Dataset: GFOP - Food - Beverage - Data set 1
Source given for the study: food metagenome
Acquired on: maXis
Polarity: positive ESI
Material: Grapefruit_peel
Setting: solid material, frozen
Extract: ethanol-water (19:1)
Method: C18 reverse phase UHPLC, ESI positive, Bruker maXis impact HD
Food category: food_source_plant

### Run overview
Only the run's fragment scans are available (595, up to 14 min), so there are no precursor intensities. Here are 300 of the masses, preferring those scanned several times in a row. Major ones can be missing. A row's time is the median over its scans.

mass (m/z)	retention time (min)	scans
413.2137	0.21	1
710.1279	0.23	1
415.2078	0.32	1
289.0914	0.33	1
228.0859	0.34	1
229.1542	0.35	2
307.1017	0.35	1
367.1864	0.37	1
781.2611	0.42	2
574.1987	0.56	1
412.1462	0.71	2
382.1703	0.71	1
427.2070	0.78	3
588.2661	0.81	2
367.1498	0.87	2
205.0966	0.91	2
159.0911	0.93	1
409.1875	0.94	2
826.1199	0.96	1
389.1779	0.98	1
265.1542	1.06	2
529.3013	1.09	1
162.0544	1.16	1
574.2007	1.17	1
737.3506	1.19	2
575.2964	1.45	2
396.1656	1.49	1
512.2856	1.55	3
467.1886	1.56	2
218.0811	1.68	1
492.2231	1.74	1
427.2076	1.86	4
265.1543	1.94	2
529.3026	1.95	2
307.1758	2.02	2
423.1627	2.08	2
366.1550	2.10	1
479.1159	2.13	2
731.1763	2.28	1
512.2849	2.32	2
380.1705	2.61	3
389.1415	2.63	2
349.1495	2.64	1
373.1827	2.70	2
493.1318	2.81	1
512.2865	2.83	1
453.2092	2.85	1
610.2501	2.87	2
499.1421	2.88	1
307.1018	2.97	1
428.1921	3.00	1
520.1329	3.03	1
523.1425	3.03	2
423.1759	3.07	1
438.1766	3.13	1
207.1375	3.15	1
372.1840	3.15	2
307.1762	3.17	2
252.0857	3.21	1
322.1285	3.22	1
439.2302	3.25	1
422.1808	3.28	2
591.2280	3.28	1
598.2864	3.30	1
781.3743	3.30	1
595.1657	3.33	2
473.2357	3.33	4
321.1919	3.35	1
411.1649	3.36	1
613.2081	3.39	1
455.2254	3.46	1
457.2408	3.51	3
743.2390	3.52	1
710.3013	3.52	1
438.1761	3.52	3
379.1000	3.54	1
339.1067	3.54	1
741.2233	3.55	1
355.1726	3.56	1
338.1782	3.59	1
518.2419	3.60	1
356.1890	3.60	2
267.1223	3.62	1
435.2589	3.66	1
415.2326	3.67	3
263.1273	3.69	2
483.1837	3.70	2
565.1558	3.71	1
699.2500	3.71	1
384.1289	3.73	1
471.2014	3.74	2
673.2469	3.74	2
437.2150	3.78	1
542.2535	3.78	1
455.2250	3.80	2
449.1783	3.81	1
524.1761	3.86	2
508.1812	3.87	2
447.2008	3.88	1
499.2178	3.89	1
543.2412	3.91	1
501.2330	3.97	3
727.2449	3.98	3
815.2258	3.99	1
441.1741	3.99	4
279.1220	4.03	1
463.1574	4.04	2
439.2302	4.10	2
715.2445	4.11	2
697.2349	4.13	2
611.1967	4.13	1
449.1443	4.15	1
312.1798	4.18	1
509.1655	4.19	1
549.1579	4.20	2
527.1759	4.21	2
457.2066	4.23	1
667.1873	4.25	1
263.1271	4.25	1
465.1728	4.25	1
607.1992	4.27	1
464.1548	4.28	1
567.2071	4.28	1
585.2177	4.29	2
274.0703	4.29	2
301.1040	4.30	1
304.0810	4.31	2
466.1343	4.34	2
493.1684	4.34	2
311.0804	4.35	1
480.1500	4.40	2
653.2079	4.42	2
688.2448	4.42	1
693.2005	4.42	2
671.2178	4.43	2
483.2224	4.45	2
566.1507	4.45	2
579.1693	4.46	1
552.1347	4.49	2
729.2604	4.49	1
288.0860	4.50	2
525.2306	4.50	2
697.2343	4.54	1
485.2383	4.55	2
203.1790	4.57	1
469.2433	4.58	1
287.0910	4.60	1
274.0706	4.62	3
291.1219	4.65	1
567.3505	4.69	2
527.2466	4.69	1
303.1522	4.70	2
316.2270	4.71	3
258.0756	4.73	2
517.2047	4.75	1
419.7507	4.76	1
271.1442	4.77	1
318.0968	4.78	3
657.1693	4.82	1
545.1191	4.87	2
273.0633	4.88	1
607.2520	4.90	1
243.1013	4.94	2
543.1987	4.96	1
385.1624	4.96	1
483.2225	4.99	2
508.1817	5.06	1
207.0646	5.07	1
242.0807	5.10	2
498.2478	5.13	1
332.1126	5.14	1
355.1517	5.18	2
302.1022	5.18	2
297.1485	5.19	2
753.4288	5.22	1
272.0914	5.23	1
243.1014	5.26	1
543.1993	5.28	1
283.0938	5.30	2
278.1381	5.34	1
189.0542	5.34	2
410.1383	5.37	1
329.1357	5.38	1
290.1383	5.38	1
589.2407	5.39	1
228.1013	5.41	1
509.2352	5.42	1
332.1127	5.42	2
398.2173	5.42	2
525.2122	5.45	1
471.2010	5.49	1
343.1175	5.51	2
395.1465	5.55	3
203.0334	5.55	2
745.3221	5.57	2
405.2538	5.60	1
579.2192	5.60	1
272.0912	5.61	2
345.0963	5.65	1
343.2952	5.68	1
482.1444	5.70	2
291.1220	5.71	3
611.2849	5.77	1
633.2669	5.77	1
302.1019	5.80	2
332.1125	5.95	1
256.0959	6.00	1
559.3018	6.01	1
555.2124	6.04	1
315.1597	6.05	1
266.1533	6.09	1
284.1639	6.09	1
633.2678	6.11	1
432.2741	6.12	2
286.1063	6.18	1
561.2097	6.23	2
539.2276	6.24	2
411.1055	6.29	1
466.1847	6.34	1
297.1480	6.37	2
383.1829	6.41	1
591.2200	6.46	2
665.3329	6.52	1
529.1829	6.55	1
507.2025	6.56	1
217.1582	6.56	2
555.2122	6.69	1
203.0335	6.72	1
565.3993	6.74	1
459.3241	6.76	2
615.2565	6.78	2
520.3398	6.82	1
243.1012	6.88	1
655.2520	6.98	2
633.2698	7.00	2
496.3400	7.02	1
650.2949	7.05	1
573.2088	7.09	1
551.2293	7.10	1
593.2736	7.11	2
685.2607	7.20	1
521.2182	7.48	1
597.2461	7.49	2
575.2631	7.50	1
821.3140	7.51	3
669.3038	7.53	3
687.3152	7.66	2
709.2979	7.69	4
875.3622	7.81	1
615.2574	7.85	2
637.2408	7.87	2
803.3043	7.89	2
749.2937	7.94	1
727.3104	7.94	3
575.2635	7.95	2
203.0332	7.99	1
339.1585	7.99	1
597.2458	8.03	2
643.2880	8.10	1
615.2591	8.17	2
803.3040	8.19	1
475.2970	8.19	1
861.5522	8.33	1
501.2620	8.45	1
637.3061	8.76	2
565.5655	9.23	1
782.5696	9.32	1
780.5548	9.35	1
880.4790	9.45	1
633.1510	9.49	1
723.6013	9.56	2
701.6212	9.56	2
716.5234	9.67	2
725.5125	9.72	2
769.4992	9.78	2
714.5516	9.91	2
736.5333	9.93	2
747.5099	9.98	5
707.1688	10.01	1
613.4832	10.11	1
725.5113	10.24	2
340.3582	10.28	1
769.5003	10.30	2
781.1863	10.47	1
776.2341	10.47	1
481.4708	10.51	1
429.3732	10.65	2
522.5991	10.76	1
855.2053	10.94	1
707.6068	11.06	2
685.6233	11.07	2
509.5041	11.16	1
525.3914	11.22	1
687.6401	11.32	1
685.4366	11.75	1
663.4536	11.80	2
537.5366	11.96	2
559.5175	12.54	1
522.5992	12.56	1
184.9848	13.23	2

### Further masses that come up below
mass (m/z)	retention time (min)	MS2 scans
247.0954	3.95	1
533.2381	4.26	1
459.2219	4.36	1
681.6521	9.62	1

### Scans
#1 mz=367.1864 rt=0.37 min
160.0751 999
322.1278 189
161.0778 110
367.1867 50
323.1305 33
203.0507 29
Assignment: [M+H]+ of C18H26N2O6; a weak lead is CN(C)CCc1c[nH]c2ccc(OC3OC(CO)C(O)C(O)C3O)cc12 or something close to it. Confidence 0.54.
Assigned peaks:
160.0751 = C10H10NO+
322.1278 = C16H20NO6+ loss of C2H7N
367.1867 = C18H27N2O6+ precursor

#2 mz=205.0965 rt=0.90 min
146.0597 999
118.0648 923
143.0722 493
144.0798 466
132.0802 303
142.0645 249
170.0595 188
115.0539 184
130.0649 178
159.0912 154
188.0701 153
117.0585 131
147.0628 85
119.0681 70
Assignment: Neutral formula C11H12N2O2 ([M+H]+); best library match Tryptophan, SMILES NC(Cc1c[nH]c2ccccc12)C(=O)O. Class: Organoheterocyclic compounds > Indoles and derivatives.
Assigned peaks:
115.0539 = C9H7+ loss of C2H6N2O2
118.0648 = C8H8N+ from *c1c[nH]c2ccccc12
130.0649 = C9H8N+ indolylmethyl (quinolinium)
132.0802 = C9H10N+ from *Cc1c[nH]c2ccccc12
142.0645 = C10H8N+ loss of CH5NO2
143.0722 = C10H9N+•
144.0798 = C10H10N+ loss of CH3NO2
146.0597 = C9H8NO+ loss of C2H5NO
159.0912 = C10H11N2+ tryptophan immonium
170.0595 = C11H8NO+ loss of H2O + NH3
188.0701 = C11H10NO2+ loss of NH3

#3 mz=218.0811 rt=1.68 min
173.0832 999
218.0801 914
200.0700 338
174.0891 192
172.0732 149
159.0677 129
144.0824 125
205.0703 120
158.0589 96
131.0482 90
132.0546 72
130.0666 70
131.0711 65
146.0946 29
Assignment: [M+H]+ of C12H11NO3; best candidate, uncertain: 2-(1-methyl-4-oxoquinolin-2-yl)acetic acid, Cn1c(CC(=O)O)cc(=O)c2ccccc21. Confidence 0.55. Likely class: Quinolines and derivatives.
Assigned peaks:
131.0482 = C9H7O+ loss of C3H5NO2
158.0589 = C10H8NO+ loss of C2H4O2
159.0677 = C10H9NO+•
173.0832 = C11H11NO+•
200.0700 = C12H10NO2+ loss of H2O
218.0801 = C12H12NO3+ precursor
Possible structures for C12H11NO3 [M+H]+ (probability):
2-(1-methyl-4-oxoquinolin-2-yl)acetic acid, Cn1c(CC(=O)O)cc(=O)c2ccccc21: 55%
2-(1-methyl-2-oxoquinolin-4-yl)acetic acid, Cn1c(=O)cc(CC(=O)O)c2ccccc21: 6%
something else: 39%

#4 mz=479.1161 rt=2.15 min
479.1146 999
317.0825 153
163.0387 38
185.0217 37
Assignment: Likely apiosylskimmin, O=c1ccc2ccc(OC3OC(COC4OCC(O)(CO)C4O)C(O)C(O)C3O)cc2o1 or a close isomer (C20H24O12, [M+Na]+). Confidence 0.86. Likely class: Coumarins and derivatives.
Assigned peaks:
163.0387 = C9H7O3+
317.0825 = C11H18NaO9+
479.1146 = C20H24NaO12+ precursor
Possible structures for C20H24O12 [M+Na]+ (probability):
apiosylskimmin, O=c1ccc2ccc(OC3OC(COC4OCC(O)(CO)C4O)C(O)C(O)C3O)cc2o1: 48%
O=c1ccc2ccc(OC3OC(CO)C(O)C(O)C3OC3OCC(O)(CO)C3O)cc2o1: 18%
O=c1ccc2ccc(OC3OC(COC4OCC(O)C(O)C4O)C(O)C(O)C3O)cc2o1: 7%
something else: 27%

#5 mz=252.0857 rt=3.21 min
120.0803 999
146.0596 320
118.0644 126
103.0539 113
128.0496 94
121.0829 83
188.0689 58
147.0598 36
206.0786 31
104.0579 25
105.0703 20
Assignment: [M+H]+ of C12H13NO5; best candidate, uncertain: n-carboxyacetyl-d-phenylalanine, O=C(O)CC(=O)NC(Cc1ccccc1)C(=O)O. Confidence 0.52.
Assigned peaks:
103.0539 = C8H7+
118.0644 = C8H8N+
120.0803 = C8H10N+
128.0496 = C9H6N+
146.0596 = C9H8NO+
188.0689 = C11H10NO2+ loss of CH2O2 + H2O
Possible structures for C12H13NO5 [M+H]+ (probability):
n-carboxyacetyl-d-phenylalanine, O=C(O)CC(=O)NC(Cc1ccccc1)C(=O)O: 52%
something else: 48%

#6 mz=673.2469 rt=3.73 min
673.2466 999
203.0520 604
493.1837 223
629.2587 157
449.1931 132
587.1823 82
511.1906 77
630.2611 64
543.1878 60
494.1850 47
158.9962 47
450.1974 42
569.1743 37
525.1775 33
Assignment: [M+Na]+ of C32H42O14; a weak lead is CC1(C)OC2CC(=O)OCC23C1CC(=O)C1(C)C3CCC(C)(C(OC2OC(CO)C(O)C(O)C2O)c2ccoc2)C12OC2C(=O)O or something close to it. Confidence 0.54. Likely class: Prenol lipids.
Assigned peaks:
203.0520 = C6H12NaO6+
493.1837 = C26H30NaO8+
511.1906 = C26H32NaO9+
543.1878 = C28H31O11+
629.2587 = C31H42NaO12+ loss of CO2
673.2466 = C32H42NaO14+ precursor

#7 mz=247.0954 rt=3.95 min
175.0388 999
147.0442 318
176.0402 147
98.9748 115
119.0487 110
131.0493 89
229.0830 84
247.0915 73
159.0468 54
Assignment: Formula C14H14O4, ion [M+H]+. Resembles columbianetin (c12c(ccc3ccc(=O)oc13)OC(C(C)(C)O)C2) but not peak for peak; possibly an isomer. Compound class: Coumarins and derivatives.
Assigned peaks:
119.0487 = C8H7O+
131.0493 = C9H7O+
147.0442 = C9H7O2+
175.0388 = C10H7O3+ loss of C4H8O

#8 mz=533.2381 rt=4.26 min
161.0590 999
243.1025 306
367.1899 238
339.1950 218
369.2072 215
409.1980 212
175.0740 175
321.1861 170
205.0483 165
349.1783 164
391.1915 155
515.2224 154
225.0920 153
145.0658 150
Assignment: [M+H]+ of C28H36O10; a weak lead is Nomilinic acid, CC(=O)OC(CC(=O)O)C1(C)C(C(C)(C)O)CC(=O)C2(C)C1CCC1(C)C(c3ccoc3)OC(=O)C3OC312 or something close to it. Confidence 0.51.
Assigned peaks:
161.0590 = C10H9O2+
175.0740 = C11H11O2+
205.0483 = C11H9O4+
339.1950 = C22H27O3+
349.1783 = C23H25O3+
367.1899 = C23H27O4+
369.2072 = C23H29O4+
391.1915 = C25H27O4+
409.1980 = C25H29O5+
Possible structures for C28H36O10 [M+H]+ (probability):
Nomilinic acid, CC(=O)OC(CC(=O)O)C1(C)C(C(C)(C)O)CC(=O)C2(C)C1CCC1(C)C(c3ccoc3)OC(=O)C3OC312: 46%
CC(=O)OC(C)(C)C1C(=O)CC2(C)C(CCC3(C)C(c4ccoc4)OC(=O)C4OC432)C1(C)C(O)CC(=O)O: 6%
CC(=O)OC1CC2C(C)(C)OC(=O)CC(O)C2(C)C2C(O)CC3(C)C(c4ccoc4)OC(=O)C4OC43C12C: 5%
something else: 43%

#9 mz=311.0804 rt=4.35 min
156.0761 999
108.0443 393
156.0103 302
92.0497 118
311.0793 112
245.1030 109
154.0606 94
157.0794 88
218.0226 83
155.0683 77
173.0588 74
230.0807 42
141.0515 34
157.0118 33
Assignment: [M+H]+ of C12H14N4O4S, probably Sulfadimethoxine, COc1cc(NS(=O)(=O)c2ccc(N)cc2)nc(OC)n1. Confidence 0.79. Likely class: Benzene and substituted derivatives.
Assigned peaks:
92.0497 = C6H6N+ from *c1ccc(N)cc1
108.0443 = C6H6NO+
154.0606 = C6H8N3O2+ from *Nc1cc(OC)nc(OC)n1
156.0103 = C6H6NO2S+ from *S(=O)(=O)c1ccc(N)cc1
156.0761 = C6H10N3O2+ from *Nc1cc(OC)nc(OC)n1
218.0226 = C6H8N3O4S+ from *S(=O)(=O)Nc1cc(OC)nc(OC)n1
245.1030 = C12H13N4O2+ loss of H2O2S
311.0793 = C12H15N4O4S+ precursor
Possible structures for C12H14N4O4S [M+H]+ (probability):
Sulfadimethoxine, COc1cc(NS(=O)(=O)c2ccc(N)cc2)nc(OC)n1: 79%
sulphamoprine, COc1cc(OC)nc(NS(=O)(=O)c2ccc(N)cc2)n1: 9%
Sulfadoxine, COc1ncnc(NS(=O)(=O)c2ccc(N)cc2)c1OC: 5%
something else: 7%

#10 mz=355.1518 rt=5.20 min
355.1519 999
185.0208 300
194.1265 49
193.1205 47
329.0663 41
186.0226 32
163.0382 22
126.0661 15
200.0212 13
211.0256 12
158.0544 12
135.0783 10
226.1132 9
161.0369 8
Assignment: [M+Na]+ of C19H24O5; best candidate, uncertain: Marmin, CC(=CCOc1ccc2ccc(=O)oc2c1)CCC(O)C(C)(C)O. Confidence 0.66. Likely class: Coumarins and derivatives.
Assigned peaks:
163.0382 = C9H7O3+
185.0208 = C9H6NaO3+
355.1519 = C19H24NaO5+ precursor
Possible structures for C19H24O5 [M+Na]+ (probability):
Marmin, CC(=CCOc1ccc2ccc(=O)oc2c1)CCC(O)C(C)(C)O: 66%
something else: 34%

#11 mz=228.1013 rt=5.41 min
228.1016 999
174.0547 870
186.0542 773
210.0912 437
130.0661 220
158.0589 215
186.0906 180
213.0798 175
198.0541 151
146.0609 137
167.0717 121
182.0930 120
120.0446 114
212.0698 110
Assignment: [M+H]+ of C14H13NO2, probably 2,2-dimethyl-4aH-pyrano[3,2-c]quinolin-5-one, CC1(C)C=CC2C(=O)N=c3ccccc3=C2O1. Confidence 0.72. Likely class: Quinolines and derivatives.
Assigned peaks:
120.0446 = C7H6NO+
158.0589 = C10H8NO+ loss of C4H6O
167.0717 = C12H9N+•
174.0547 = C10H8NO2+ loss of C4H6
186.0542 = C11H8NO2+ loss of C3H6
186.0906 = C12H12NO+ loss of C2H2O
198.0541 = C12H8NO2+ loss of C2H6
210.0912 = C14H12NO+ loss of H2O
212.0698 = C13H10NO2+ loss of CH4
228.1016 = C14H14NO2+ precursor
Possible structures for C14H13NO2 [M+H]+ (probability):
2,2-dimethyl-4aH-pyrano[3,2-c]quinolin-5-one, CC1(C)C=CC2C(=O)N=c3ccccc3=C2O1: 72%
something else: 28%

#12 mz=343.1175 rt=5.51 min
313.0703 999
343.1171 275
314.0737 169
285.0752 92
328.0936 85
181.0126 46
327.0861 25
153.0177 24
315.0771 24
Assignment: [M+H]+ of 6-Demethoxytangeretin (C19H18O6); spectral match. COc1ccc(-c2cc(=O)c3c(OC)cc(OC)c(OC)c3o2)cc1. Compound class: Phenylpropanoids and polyketides > Flavonoids.
Assigned peaks:
153.0177 = C7H5O4+
181.0126 = C8H5O5+
285.0752 = C16H13O5+ loss of C3H6O
313.0703 = C17H13O6+ loss of C2H6
327.0861 = C18H15O6+ loss of CH4
343.1171 = C19H19O6+ precursor

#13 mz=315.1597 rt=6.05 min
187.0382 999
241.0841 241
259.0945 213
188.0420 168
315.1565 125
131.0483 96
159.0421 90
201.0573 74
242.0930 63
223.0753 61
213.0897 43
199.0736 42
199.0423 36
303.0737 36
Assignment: [M+H]+ of 2-(2-hydroxypropan-2-yl)-9-(3-methylbut-2-enyl)-2,3-dihydrofuro[3,2-g]chromen-7-one (C19H22O4); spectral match. CC(C)=CCc1c2c(cc3ccc(=O)oc13)CC(C(C)(C)O)O2 Isomers are not excluded. Class: Phenylpropanoids and polyketides / Coumarins and derivatives.
Assigned peaks:
131.0483 = C9H7O+
187.0382 = C11H7O3+
199.0736 = C13H11O2+
213.0897 = C14H13O2+
241.0841 = C15H13O3+ loss of C4H10O
259.0945 = C15H15O4+ from *Cc1c2c(cc3ccc(=O)oc13)CC(C(C)(C)O)O2
315.1565 = C19H23O4+ precursor

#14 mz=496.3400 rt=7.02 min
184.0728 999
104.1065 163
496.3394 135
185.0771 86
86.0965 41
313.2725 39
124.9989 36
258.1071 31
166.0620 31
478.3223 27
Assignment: Lipid: LPC 16:0 (C24H50NO7P, [M+H]+). The spectrum gives chain length, not branching or attachment site.
Assigned peaks:
86.0965 = C5H12N+
104.1065 = C5H14NO+
184.0728 = C5H15NO4P+
496.3394 = C24H51NO7P+ precursor

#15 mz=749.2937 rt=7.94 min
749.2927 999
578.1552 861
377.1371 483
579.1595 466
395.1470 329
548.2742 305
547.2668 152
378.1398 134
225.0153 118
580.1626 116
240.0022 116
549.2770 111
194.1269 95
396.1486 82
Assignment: [M+Na]+ of C42H46O11; a weak lead is CC(=CCOc1c2c(cc3occc13)OC1(C=C2)OC(CCC(C)=CCOc2c3ccoc3cc3oc(=O)ccc23)C(C)(C)O1)CCC(O)C(C)(C)O or something close to it. Confidence 0.51. Likely class: Coumarins and derivatives.
Assigned peaks:
225.0153 = C11H6NaO4+
578.1552 = C32H27NaO9+•
749.2927 = C42H46NaO11+ precursor
Possible structures for C42H46O11 [M+Na]+ (probability):
CC(=CCOc1c2c(cc3occc13)OC1(C=C2)OC(CCC(C)=CCOc2c3ccoc3cc3oc(=O)ccc23)C(C)(C)O1)CCC(O)C(C)(C)O: 37%
Paradisin A, CC(=CCOc1c2ccoc2cc2oc(=O)ccc12)CCC(OC(C)(C)C(O)CCC(C)=CCOc1c2ccoc2cc2oc(=O)ccc12)C(C)(C)O: 19%
CC(=CCOc1c2c(cc3ccoc13)OC1(C=C2)OC(CCC(C)=CCOc2c3ccoc3cc3oc(=O)ccc23)C(C)(C)O1)CCC(O)C(C)(C)O: 4%
something else: 40%

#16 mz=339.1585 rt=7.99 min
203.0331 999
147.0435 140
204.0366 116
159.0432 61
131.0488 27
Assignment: [M+H]+ of C21H22O4, probably Bergamottin, CC(C)=CCCC(C)=CCOc1c2ccoc2cc2oc(=O)ccc12. Confidence 0.72.
Assigned peaks:
147.0435 = C9H7O2+
159.0432 = C10H7O2+
203.0331 = C11H7O4+ from *Oc1c2ccoc2cc2oc(=O)ccc12
Possible structures for C21H22O4 [M+H]+ (probability):
Bergamottin, CC(C)=CCCC(C)=CCOc1c2ccoc2cc2oc(=O)ccc12: 72%
something else: 28%

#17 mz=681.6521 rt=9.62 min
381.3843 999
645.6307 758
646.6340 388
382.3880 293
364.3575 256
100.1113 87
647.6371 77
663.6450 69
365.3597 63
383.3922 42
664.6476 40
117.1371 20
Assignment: [M+H]+ of C42H84N2O4; a weak lead is CCCCCCC(O)CCCCCCCCCCC(=O)NCCCCCCNC(=O)CCCCCCCCCCC(O)CCCCCC or something close to it. Confidence 0.51. Likely class: Fatty Acyls.
Assigned peaks:
100.1113 = C6H14N+
364.3575 = C24H46NO+
381.3843 = C24H49N2O+
645.6307 = C42H81N2O2+ loss of 2 H2O

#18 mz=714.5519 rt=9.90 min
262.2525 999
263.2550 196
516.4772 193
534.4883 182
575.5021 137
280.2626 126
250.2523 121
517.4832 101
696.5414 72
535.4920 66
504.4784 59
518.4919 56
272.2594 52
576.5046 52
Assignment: Tentatively the lipid HexCer 34:2;O3 (C40H75NO9, [M+H]+). Confidence 0.53.
Assigned peaks:
250.2523 = C17H32N+
262.2525 = C18H32N+
272.2594 = C16H34NO2+
280.2626 = C18H34NO+
504.4784 = C33H62NO2+
516.4772 = C34H62NO2+
517.4832 = C31H65O5+
518.4919 = C34H64NO2+
534.4883 = C34H64NO3+
575.5021 = C37H67O4+
696.5414 = C40H74NO8+ loss of H2O

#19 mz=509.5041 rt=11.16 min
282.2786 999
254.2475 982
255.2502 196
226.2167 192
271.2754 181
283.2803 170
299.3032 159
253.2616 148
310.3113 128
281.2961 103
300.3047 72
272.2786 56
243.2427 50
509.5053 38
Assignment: [M+H]+ of C32H64N2O2; a weak lead is N-[2-(tetradecanoylamino)ethyl]hexadecanamide, CCCCCCCCCCCCCCCC(=O)NCCNC(=O)CCCCCCCCCCCCC or something close to it. Confidence 0.50. Likely class: Fatty Acyls.
Assigned peaks:
226.2167 = C14H28NO+
243.2427 = C14H31N2O+
253.2616 = C16H33N2+
254.2475 = C16H32NO+
281.2961 = C18H37N2+
282.2786 = C18H36NO+
299.3032 = C18H39N2O+
310.3113 = C20H40NO+
509.5053 = C32H65N2O2+ precursor

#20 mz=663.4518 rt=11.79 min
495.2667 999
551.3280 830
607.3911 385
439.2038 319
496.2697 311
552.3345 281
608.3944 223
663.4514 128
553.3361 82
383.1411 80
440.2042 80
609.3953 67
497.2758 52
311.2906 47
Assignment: C42H63O4P, seen as [M+H]+. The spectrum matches Tris(2,4-di-tert-butylphenyl)phosphate, CC(C)(C)c1ccc(OP(=O)(Oc2ccc(C(C)(C)C)cc2C(C)(C)C)Oc2ccc(C(C)(C)C)cc2C(C)(C)C)c(C(C)(C)C)c1 (MSI level 2). Class: Organic acids and derivatives / Organic phosphoric acids and derivatives.
Assigned peaks:
383.1411 = C22H24O4P+
439.2038 = C26H32O4P+
495.2667 = C30H40O4P+
551.3280 = C34H48O4P+
552.3345 = C34H49O4P+•
607.3911 = C38H56O4P+ loss of C4H8
608.3944 = C38H57O4P+•
663.4514 = C42H64O4P+ precursor

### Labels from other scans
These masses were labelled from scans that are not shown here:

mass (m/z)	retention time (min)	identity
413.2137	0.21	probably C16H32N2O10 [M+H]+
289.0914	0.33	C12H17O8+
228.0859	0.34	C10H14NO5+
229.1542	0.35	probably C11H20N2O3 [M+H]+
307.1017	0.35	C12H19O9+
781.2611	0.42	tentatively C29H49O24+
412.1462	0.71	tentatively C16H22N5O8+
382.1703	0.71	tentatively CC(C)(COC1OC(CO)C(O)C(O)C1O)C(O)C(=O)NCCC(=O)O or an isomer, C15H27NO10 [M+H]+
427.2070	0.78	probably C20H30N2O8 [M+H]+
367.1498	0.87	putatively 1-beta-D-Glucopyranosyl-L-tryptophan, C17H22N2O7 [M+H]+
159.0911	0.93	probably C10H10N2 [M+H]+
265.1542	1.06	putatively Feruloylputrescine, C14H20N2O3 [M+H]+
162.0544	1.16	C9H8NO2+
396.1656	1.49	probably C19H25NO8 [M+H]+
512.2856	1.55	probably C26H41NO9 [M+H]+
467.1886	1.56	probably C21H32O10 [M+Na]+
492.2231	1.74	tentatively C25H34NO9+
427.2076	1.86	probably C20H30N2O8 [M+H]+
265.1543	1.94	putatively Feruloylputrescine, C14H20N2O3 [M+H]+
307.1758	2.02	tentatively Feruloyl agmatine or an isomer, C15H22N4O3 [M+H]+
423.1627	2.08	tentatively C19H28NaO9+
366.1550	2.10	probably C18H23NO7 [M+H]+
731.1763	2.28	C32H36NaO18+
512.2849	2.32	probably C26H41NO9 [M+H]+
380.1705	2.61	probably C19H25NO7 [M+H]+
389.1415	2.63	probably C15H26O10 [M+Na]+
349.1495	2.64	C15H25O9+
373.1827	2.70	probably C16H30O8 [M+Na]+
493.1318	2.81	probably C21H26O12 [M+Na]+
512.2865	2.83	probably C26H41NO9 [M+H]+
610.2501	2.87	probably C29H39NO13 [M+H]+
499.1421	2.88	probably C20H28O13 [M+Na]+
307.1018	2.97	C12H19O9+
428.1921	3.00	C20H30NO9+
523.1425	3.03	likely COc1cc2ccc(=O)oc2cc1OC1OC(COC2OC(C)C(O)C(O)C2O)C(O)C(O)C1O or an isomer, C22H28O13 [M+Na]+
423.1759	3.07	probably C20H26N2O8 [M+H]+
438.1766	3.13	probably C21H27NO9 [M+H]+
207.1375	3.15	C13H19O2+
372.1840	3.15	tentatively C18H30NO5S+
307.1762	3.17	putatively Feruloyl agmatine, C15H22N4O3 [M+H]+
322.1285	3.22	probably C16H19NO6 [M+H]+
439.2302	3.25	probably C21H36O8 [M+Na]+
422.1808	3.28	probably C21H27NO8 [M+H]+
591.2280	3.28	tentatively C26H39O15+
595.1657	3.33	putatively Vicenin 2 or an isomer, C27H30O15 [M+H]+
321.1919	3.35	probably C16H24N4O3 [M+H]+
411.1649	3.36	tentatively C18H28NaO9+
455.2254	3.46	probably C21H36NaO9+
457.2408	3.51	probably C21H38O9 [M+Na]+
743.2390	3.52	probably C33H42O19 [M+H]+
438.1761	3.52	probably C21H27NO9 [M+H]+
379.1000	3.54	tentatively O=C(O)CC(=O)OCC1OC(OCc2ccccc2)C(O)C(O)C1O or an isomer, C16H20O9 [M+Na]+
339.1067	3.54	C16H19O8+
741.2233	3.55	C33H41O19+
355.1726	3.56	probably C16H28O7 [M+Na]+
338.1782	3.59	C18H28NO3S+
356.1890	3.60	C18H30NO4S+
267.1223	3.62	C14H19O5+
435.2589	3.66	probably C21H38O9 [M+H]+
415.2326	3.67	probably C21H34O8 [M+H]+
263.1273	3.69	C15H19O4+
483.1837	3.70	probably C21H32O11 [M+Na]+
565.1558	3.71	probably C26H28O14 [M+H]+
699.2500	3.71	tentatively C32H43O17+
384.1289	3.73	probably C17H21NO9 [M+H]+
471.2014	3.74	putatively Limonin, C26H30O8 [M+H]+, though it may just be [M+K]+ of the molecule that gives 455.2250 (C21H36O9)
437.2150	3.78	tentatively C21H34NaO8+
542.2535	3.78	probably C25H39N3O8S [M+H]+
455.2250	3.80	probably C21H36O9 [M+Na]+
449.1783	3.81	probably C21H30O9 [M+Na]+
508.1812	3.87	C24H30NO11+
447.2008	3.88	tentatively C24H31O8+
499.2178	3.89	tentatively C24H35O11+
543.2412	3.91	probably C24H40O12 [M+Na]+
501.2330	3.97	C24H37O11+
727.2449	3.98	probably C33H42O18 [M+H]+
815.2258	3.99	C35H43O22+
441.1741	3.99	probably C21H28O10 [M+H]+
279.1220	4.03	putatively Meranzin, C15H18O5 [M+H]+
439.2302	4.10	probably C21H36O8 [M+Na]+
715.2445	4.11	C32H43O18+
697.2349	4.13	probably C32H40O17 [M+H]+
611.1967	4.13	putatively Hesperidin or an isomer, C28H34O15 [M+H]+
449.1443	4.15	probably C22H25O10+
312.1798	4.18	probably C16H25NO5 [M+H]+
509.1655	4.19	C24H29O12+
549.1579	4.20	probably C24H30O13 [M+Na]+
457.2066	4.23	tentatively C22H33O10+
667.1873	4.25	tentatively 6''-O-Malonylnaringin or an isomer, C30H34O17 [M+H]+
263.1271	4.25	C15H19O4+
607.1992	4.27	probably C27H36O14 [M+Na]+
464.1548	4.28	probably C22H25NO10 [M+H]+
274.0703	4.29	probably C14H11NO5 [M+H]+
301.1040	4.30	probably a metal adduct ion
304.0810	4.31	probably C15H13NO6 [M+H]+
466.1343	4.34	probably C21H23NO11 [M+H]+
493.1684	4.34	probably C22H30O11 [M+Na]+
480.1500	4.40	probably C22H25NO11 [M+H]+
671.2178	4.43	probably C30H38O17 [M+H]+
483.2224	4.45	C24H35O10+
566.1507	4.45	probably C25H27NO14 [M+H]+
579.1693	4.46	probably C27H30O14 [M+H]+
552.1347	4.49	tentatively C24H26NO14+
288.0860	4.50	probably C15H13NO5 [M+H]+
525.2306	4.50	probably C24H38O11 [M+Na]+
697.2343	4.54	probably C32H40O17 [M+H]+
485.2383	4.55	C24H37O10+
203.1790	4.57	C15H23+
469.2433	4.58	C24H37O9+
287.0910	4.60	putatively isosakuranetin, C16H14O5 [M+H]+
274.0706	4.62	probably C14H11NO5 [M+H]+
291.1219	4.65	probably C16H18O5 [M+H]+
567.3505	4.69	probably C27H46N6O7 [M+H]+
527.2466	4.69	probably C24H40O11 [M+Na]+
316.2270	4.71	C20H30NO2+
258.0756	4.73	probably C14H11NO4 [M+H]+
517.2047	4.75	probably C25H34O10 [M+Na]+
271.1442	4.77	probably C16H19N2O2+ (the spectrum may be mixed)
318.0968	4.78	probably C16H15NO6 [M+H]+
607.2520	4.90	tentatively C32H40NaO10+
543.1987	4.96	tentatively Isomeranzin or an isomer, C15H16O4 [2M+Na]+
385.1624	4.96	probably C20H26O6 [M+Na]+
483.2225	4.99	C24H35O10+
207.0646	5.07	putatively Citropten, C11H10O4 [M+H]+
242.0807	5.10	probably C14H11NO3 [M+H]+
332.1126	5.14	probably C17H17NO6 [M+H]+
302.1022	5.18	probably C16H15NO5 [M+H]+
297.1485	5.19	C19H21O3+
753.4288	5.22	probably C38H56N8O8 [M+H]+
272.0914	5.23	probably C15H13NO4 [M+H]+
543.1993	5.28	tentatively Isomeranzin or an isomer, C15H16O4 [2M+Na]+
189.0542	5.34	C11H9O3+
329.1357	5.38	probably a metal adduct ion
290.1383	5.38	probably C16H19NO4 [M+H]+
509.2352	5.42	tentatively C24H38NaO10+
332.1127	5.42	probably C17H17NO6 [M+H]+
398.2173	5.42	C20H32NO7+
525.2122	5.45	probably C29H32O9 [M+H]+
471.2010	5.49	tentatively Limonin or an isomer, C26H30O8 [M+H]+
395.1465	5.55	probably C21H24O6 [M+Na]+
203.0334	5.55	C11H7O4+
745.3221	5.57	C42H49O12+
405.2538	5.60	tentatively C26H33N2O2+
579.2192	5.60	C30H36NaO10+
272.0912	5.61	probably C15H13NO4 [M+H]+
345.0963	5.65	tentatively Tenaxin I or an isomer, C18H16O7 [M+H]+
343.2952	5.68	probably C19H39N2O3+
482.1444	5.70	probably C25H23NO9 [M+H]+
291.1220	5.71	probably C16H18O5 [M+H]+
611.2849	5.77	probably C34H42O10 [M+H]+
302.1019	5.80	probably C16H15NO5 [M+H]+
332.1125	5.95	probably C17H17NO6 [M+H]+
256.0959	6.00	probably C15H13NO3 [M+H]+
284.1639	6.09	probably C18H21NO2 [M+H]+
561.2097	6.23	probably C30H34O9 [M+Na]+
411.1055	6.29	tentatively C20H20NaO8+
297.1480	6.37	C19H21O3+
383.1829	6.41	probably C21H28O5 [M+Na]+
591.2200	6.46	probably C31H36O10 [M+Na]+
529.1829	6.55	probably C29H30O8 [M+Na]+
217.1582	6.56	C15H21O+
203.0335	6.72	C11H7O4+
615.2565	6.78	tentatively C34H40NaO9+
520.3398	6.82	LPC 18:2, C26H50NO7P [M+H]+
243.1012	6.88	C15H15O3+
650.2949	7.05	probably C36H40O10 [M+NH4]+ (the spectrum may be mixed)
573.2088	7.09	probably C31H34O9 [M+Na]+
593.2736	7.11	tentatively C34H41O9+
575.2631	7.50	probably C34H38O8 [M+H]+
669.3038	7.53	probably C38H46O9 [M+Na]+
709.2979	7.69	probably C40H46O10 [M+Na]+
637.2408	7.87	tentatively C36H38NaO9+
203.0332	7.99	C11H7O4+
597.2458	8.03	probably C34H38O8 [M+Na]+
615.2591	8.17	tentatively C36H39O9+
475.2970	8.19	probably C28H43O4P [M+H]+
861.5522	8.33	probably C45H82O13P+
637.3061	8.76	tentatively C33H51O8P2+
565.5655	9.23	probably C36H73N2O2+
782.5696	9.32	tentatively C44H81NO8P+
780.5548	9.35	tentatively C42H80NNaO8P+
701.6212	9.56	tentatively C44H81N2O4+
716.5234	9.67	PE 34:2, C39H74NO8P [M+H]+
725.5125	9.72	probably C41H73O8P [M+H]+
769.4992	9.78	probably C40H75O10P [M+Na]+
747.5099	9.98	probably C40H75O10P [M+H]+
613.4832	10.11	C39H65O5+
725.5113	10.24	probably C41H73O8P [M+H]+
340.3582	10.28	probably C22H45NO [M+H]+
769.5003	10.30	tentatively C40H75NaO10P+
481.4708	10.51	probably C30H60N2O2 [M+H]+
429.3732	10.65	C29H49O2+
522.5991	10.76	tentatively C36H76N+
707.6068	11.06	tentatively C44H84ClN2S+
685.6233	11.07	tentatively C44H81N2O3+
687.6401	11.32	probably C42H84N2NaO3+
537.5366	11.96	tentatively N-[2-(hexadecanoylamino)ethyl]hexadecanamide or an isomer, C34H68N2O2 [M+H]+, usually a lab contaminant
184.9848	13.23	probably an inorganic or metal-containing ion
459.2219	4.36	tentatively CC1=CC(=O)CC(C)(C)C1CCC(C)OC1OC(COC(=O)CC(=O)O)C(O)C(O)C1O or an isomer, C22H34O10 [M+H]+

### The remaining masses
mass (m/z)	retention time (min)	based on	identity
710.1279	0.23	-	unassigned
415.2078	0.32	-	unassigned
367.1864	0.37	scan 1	tentatively CN(C)CCc1c[nH]c2ccc(OC3OC(CO)C(O)C(O)C3O)cc12 or an isomer, C18H26N2O6 [M+H]+
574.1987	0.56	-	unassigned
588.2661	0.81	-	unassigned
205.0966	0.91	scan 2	putatively Tryptophan, C11H12N2O2 [M+H]+
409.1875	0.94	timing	probably [2M+H]+ of the molecule that gives 205.0966 (putatively Tryptophan)
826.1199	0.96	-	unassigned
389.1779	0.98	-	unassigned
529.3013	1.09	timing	probably [2M+H]+ of the molecule that gives 265.1542 (putatively Feruloylputrescine)
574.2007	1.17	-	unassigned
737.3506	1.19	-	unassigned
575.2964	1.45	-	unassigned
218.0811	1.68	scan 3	tentatively 2-(1-methyl-4-oxoquinolin-2-yl)acetic acid, C12H11NO3 [M+H]+
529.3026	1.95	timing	probably [2M+H]+ of the molecule that gives 265.1543 (putatively Feruloylputrescine)
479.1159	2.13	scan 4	likely apiosylskimmin or an isomer, C20H24O12 [M+Na]+
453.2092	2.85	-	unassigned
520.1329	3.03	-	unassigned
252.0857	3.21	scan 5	tentatively n-carboxyacetyl-d-phenylalanine, C12H13NO5 [M+H]+
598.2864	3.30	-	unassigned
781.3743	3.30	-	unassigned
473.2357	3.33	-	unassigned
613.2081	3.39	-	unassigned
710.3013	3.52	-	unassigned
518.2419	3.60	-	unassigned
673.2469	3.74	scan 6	tentatively CC1(C)OC2CC(=O)OCC23C1CC(=O)C1(C)C3CCC(C)(C(OC2OC(CO)C(O)C(O)C2O)c2ccoc2)C12OC2C(=O)O or an isomer, C32H42O14 [M+Na]+
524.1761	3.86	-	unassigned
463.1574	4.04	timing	probably [M+Na]+ of the molecule that gives 441.1741 (C21H28O10)
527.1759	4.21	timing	probably [M+H]+ of the molecule that gives 549.1579 (C24H30O13)
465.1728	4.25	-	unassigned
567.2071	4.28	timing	probably [M+H-H2O]+ of the molecule that gives 607.1992 (C27H36O14)
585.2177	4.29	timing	probably [M+H]+ of the molecule that gives 607.1992 (C27H36O14)
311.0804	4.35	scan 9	likely Sulfadimethoxine, C12H14N4O4S [M+H]+, often an added standard
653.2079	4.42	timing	probably [M+H-H2O]+ of the molecule that gives 671.2178 (C30H38O17)
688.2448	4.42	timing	probably [M+NH4]+ of the molecule that gives 671.2178 (C30H38O17)
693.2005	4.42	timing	probably [M+Na]+ of the molecule that gives 671.2178 (C30H38O17)
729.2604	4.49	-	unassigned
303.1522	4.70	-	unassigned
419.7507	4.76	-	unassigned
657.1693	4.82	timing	probably [2M+Na]+ of the molecule that gives 318.0968 (C16H15NO6)
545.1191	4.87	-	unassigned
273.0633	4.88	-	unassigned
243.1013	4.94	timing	probably [M+H-H2O]+ of the molecule that gives 543.1987 (tentatively Isomeranzin or an isomer)
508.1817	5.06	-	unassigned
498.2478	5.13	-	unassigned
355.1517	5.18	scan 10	tentatively Marmin, C19H24O5 [M+Na]+
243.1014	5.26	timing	probably [M+H-H2O]+ of the molecule that gives 543.1993 (tentatively Isomeranzin or an isomer)
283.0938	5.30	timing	probably [M+Na]+ of the molecule that gives 543.1993 (tentatively Isomeranzin or an isomer)
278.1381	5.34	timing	probably [M+NH4]+ of the molecule that gives 543.1993 (tentatively Isomeranzin or an isomer)
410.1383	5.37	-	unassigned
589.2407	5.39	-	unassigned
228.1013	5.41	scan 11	likely 2,2-dimethyl-4aH-pyrano[3,2-c]quinolin-5-one, C14H13NO2 [M+H]+
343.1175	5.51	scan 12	putatively 6-Demethoxytangeretin, C19H18O6 [M+H]+
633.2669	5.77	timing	probably [M+Na]+ of the molecule that gives 611.2849 (C34H42O10)
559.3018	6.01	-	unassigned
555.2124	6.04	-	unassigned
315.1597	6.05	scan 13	putatively 2-(2-hydroxypropan-2-yl)-9-(3-methylbut-2-enyl)-2,3-dihydrofuro[3,2-g]chromen-7-one, C19H22O4 [M+H]+
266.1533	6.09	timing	probably [M+H-H2O]+ of the molecule that gives 284.1639 (C18H21NO2)
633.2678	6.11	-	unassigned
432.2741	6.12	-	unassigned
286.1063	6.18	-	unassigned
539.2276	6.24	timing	probably [M+H]+ of the molecule that gives 561.2097 (C30H34O9)
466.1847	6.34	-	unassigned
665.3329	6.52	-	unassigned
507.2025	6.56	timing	probably [M+H]+ of the molecule that gives 529.1829 (C29H30O8)
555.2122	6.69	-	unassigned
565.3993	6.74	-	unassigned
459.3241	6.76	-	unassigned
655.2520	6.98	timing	probably [M+Na]+ of the molecule that gives 650.2949 (C36H40O10)
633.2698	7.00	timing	probably [M+H]+ of the molecule that gives 650.2949 (C36H40O10)
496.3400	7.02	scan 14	LPC 16:0, C24H50NO7P [M+H]+
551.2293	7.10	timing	probably [M+H]+ of the molecule that gives 573.2088 (C31H34O9)
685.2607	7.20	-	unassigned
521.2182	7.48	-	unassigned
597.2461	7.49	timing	probably [M+Na]+ of the molecule that gives 575.2631 (C34H38O8)
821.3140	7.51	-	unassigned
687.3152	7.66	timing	probably [M+H]+ of the molecule that gives 709.2979 (C40H46O10)
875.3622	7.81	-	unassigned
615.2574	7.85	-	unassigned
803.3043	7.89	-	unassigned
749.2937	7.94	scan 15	tentatively CC(=CCOc1c2c(cc3occc13)OC1(C=C2)OC(CCC(C)=CCOc2c3ccoc3cc3oc(=O)ccc23)C(C)(C)O1)CCC(O)C(C)(C)O or an isomer, C42H46O11 [M+Na]+
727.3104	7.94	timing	probably [M+H]+ of the molecule that gives 749.2937 (C42H46O11)
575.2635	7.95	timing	probably [M+H]+ of the molecule that gives 597.2458 (C34H38O8)
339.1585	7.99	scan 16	likely Bergamottin, C21H22O4 [M+H]+
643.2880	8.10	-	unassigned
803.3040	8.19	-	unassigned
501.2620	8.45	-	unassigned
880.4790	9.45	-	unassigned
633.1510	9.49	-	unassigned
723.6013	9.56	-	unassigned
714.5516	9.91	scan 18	tentatively HexCer 34:2;O3, C40H75NO9 [M+H]+
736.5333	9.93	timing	probably [M+Na]+ of the molecule that gives 714.5516 (tentatively HexCer 34:2;O3)
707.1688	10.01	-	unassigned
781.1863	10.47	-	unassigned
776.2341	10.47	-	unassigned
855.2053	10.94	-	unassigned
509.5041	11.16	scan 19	tentatively N-[2-(tetradecanoylamino)ethyl]hexadecanamide or an isomer, C32H64N2O2 [M+H]+, usually a lab contaminant
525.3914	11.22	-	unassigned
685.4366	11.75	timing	probably [M+Na]+ of the molecule that gives 663.4536 (putatively Tris(2,4-di-tert-butylphenyl)phosphate), usually a lab contaminant
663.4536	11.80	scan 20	putatively Tris(2,4-di-tert-butylphenyl)phosphate, C42H63O4P [M+H]+, usually a lab contaminant
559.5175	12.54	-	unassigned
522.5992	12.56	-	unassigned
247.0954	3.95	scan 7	tentatively columbianetin or an isomer, C14H14O4 [M+H]+
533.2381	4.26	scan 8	tentatively Nomilinic acid or an isomer, C28H36O10 [M+H]+
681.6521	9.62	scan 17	tentatively CCCCCCC(O)CCCCCCCCCCC(=O)NCCCCCCNC(=O)CCCCCCCCCCC(O)CCCCCC or an isomer, C42H84N2O4 [M+H]+, usually a lab contaminant

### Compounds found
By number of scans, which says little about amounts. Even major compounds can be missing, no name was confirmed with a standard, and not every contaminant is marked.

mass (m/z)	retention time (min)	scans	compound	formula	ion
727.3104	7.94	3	tentatively CC(=CCOc1c2c(cc3occc13)OC1(C=C2)OC(CCC(C)=CCOc2c3ccoc3cc3oc(=O)ccc23)C(C)(C)O1)CCC(O)C(C)(C)O or an isomer	C42H46O11	probably [M+H]+
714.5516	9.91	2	tentatively HexCer 34:2;O3	C40H75NO9	[M+H]+
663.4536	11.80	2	putatively Tris(2,4-di-tert-butylphenyl)phosphate, usually a lab contaminant	C42H63O4P	[M+H]+
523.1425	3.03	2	likely COc1cc2ccc(=O)oc2cc1OC1OC(COC2OC(C)C(O)C(O)C2O)C(O)C(O)C1O or an isomer	C22H28O13	[M+Na]+
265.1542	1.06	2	putatively Feruloylputrescine	C14H20N2O3	[M+H]+
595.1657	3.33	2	putatively Vicenin 2 or an isomer	C27H30O15	[M+H]+
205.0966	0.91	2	putatively Tryptophan	C11H12N2O2	[M+H]+
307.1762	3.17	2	putatively Feruloyl agmatine	C15H22N4O3	[M+H]+
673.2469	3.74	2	tentatively CC1(C)OC2CC(=O)OCC23C1CC(=O)C1(C)C3CCC(C)(C(OC2OC(CO)C(O)C(O)C2O)c2ccoc2)C12OC2C(=O)O or an isomer	C32H42O14	[M+Na]+
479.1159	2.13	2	likely apiosylskimmin or an isomer	C20H24O12	[M+Na]+
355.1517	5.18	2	tentatively Marmin	C19H24O5	[M+Na]+
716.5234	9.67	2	PE 34:2	C39H74NO8P	[M+H]+
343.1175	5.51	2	putatively 6-Demethoxytangeretin	C19H18O6	[M+H]+
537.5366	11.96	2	tentatively N-[2-(hexadecanoylamino)ethyl]hexadecanamide or an isomer, usually a lab contaminant	C34H68N2O2	[M+H]+
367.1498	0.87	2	putatively 1-beta-D-Glucopyranosyl-L-tryptophan	C17H22N2O7	[M+H]+
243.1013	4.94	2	tentatively Isomeranzin or an isomer	C15H16O4	probably [M+H-H2O]+
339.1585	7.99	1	likely Bergamottin	C21H22O4	[M+H]+
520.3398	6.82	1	LPC 18:2	C26H50NO7P	[M+H]+
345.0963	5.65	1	tentatively Tenaxin I or an isomer	C18H16O7	[M+H]+
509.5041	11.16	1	tentatively N-[2-(tetradecanoylamino)ethyl]hexadecanamide or an isomer, usually a lab contaminant	C32H64N2O2	[M+H]+
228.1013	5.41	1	likely 2,2-dimethyl-4aH-pyrano[3,2-c]quinolin-5-one	C14H13NO2	[M+H]+
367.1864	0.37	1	tentatively CN(C)CCc1c[nH]c2ccc(OC3OC(CO)C(O)C(O)C3O)cc12 or an isomer	C18H26N2O6	[M+H]+
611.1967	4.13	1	putatively Hesperidin or an isomer	C28H34O15	[M+H]+
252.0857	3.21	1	tentatively n-carboxyacetyl-d-phenylalanine	C12H13NO5	[M+H]+
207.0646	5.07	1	putatively Citropten	C11H10O4	[M+H]+
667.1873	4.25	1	tentatively 6''-O-Malonylnaringin or an isomer	C30H34O17	[M+H]+
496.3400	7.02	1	LPC 16:0	C24H50NO7P	[M+H]+
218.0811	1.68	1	tentatively 2-(1-methyl-4-oxoquinolin-2-yl)acetic acid	C12H11NO3	[M+H]+
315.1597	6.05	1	putatively 2-(2-hydroxypropan-2-yl)-9-(3-methylbut-2-enyl)-2,3-dihydrofuro[3,2-g]chromen-7-one	C19H22O4	[M+H]+
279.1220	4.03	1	putatively Meranzin	C15H18O5	[M+H]+
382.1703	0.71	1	tentatively CC(C)(COC1OC(CO)C(O)C(O)C1O)C(O)C(=O)NCCC(=O)O or an isomer	C15H27NO10	[M+H]+
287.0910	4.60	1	putatively isosakuranetin	C16H14O5	[M+H]+
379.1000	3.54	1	tentatively O=C(O)CC(=O)OCC1OC(OCc2ccccc2)C(O)C(O)C1O or an isomer	C16H20O9	[M+Na]+
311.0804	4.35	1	likely Sulfadimethoxine, often an added standard	C12H14N4O4S	[M+H]+
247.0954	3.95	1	tentatively columbianetin or an isomer	C14H14O4	[M+H]+
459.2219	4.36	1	tentatively CC1=CC(=O)CC(C)(C)C1CCC(C)OC1OC(COC(=O)CC(=O)O)C(O)C(O)C1O or an isomer	C22H34O10	[M+H]+
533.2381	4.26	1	tentatively Nomilinic acid or an isomer	C28H36O10	[M+H]+
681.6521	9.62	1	tentatively CCCCCCC(O)CCCCCCCCCCC(=O)NCCCCCCNC(=O)CCCCCCCCCCC(O)CCCCCC or an isomer, usually a lab contaminant	C42H84N2O4	[M+H]+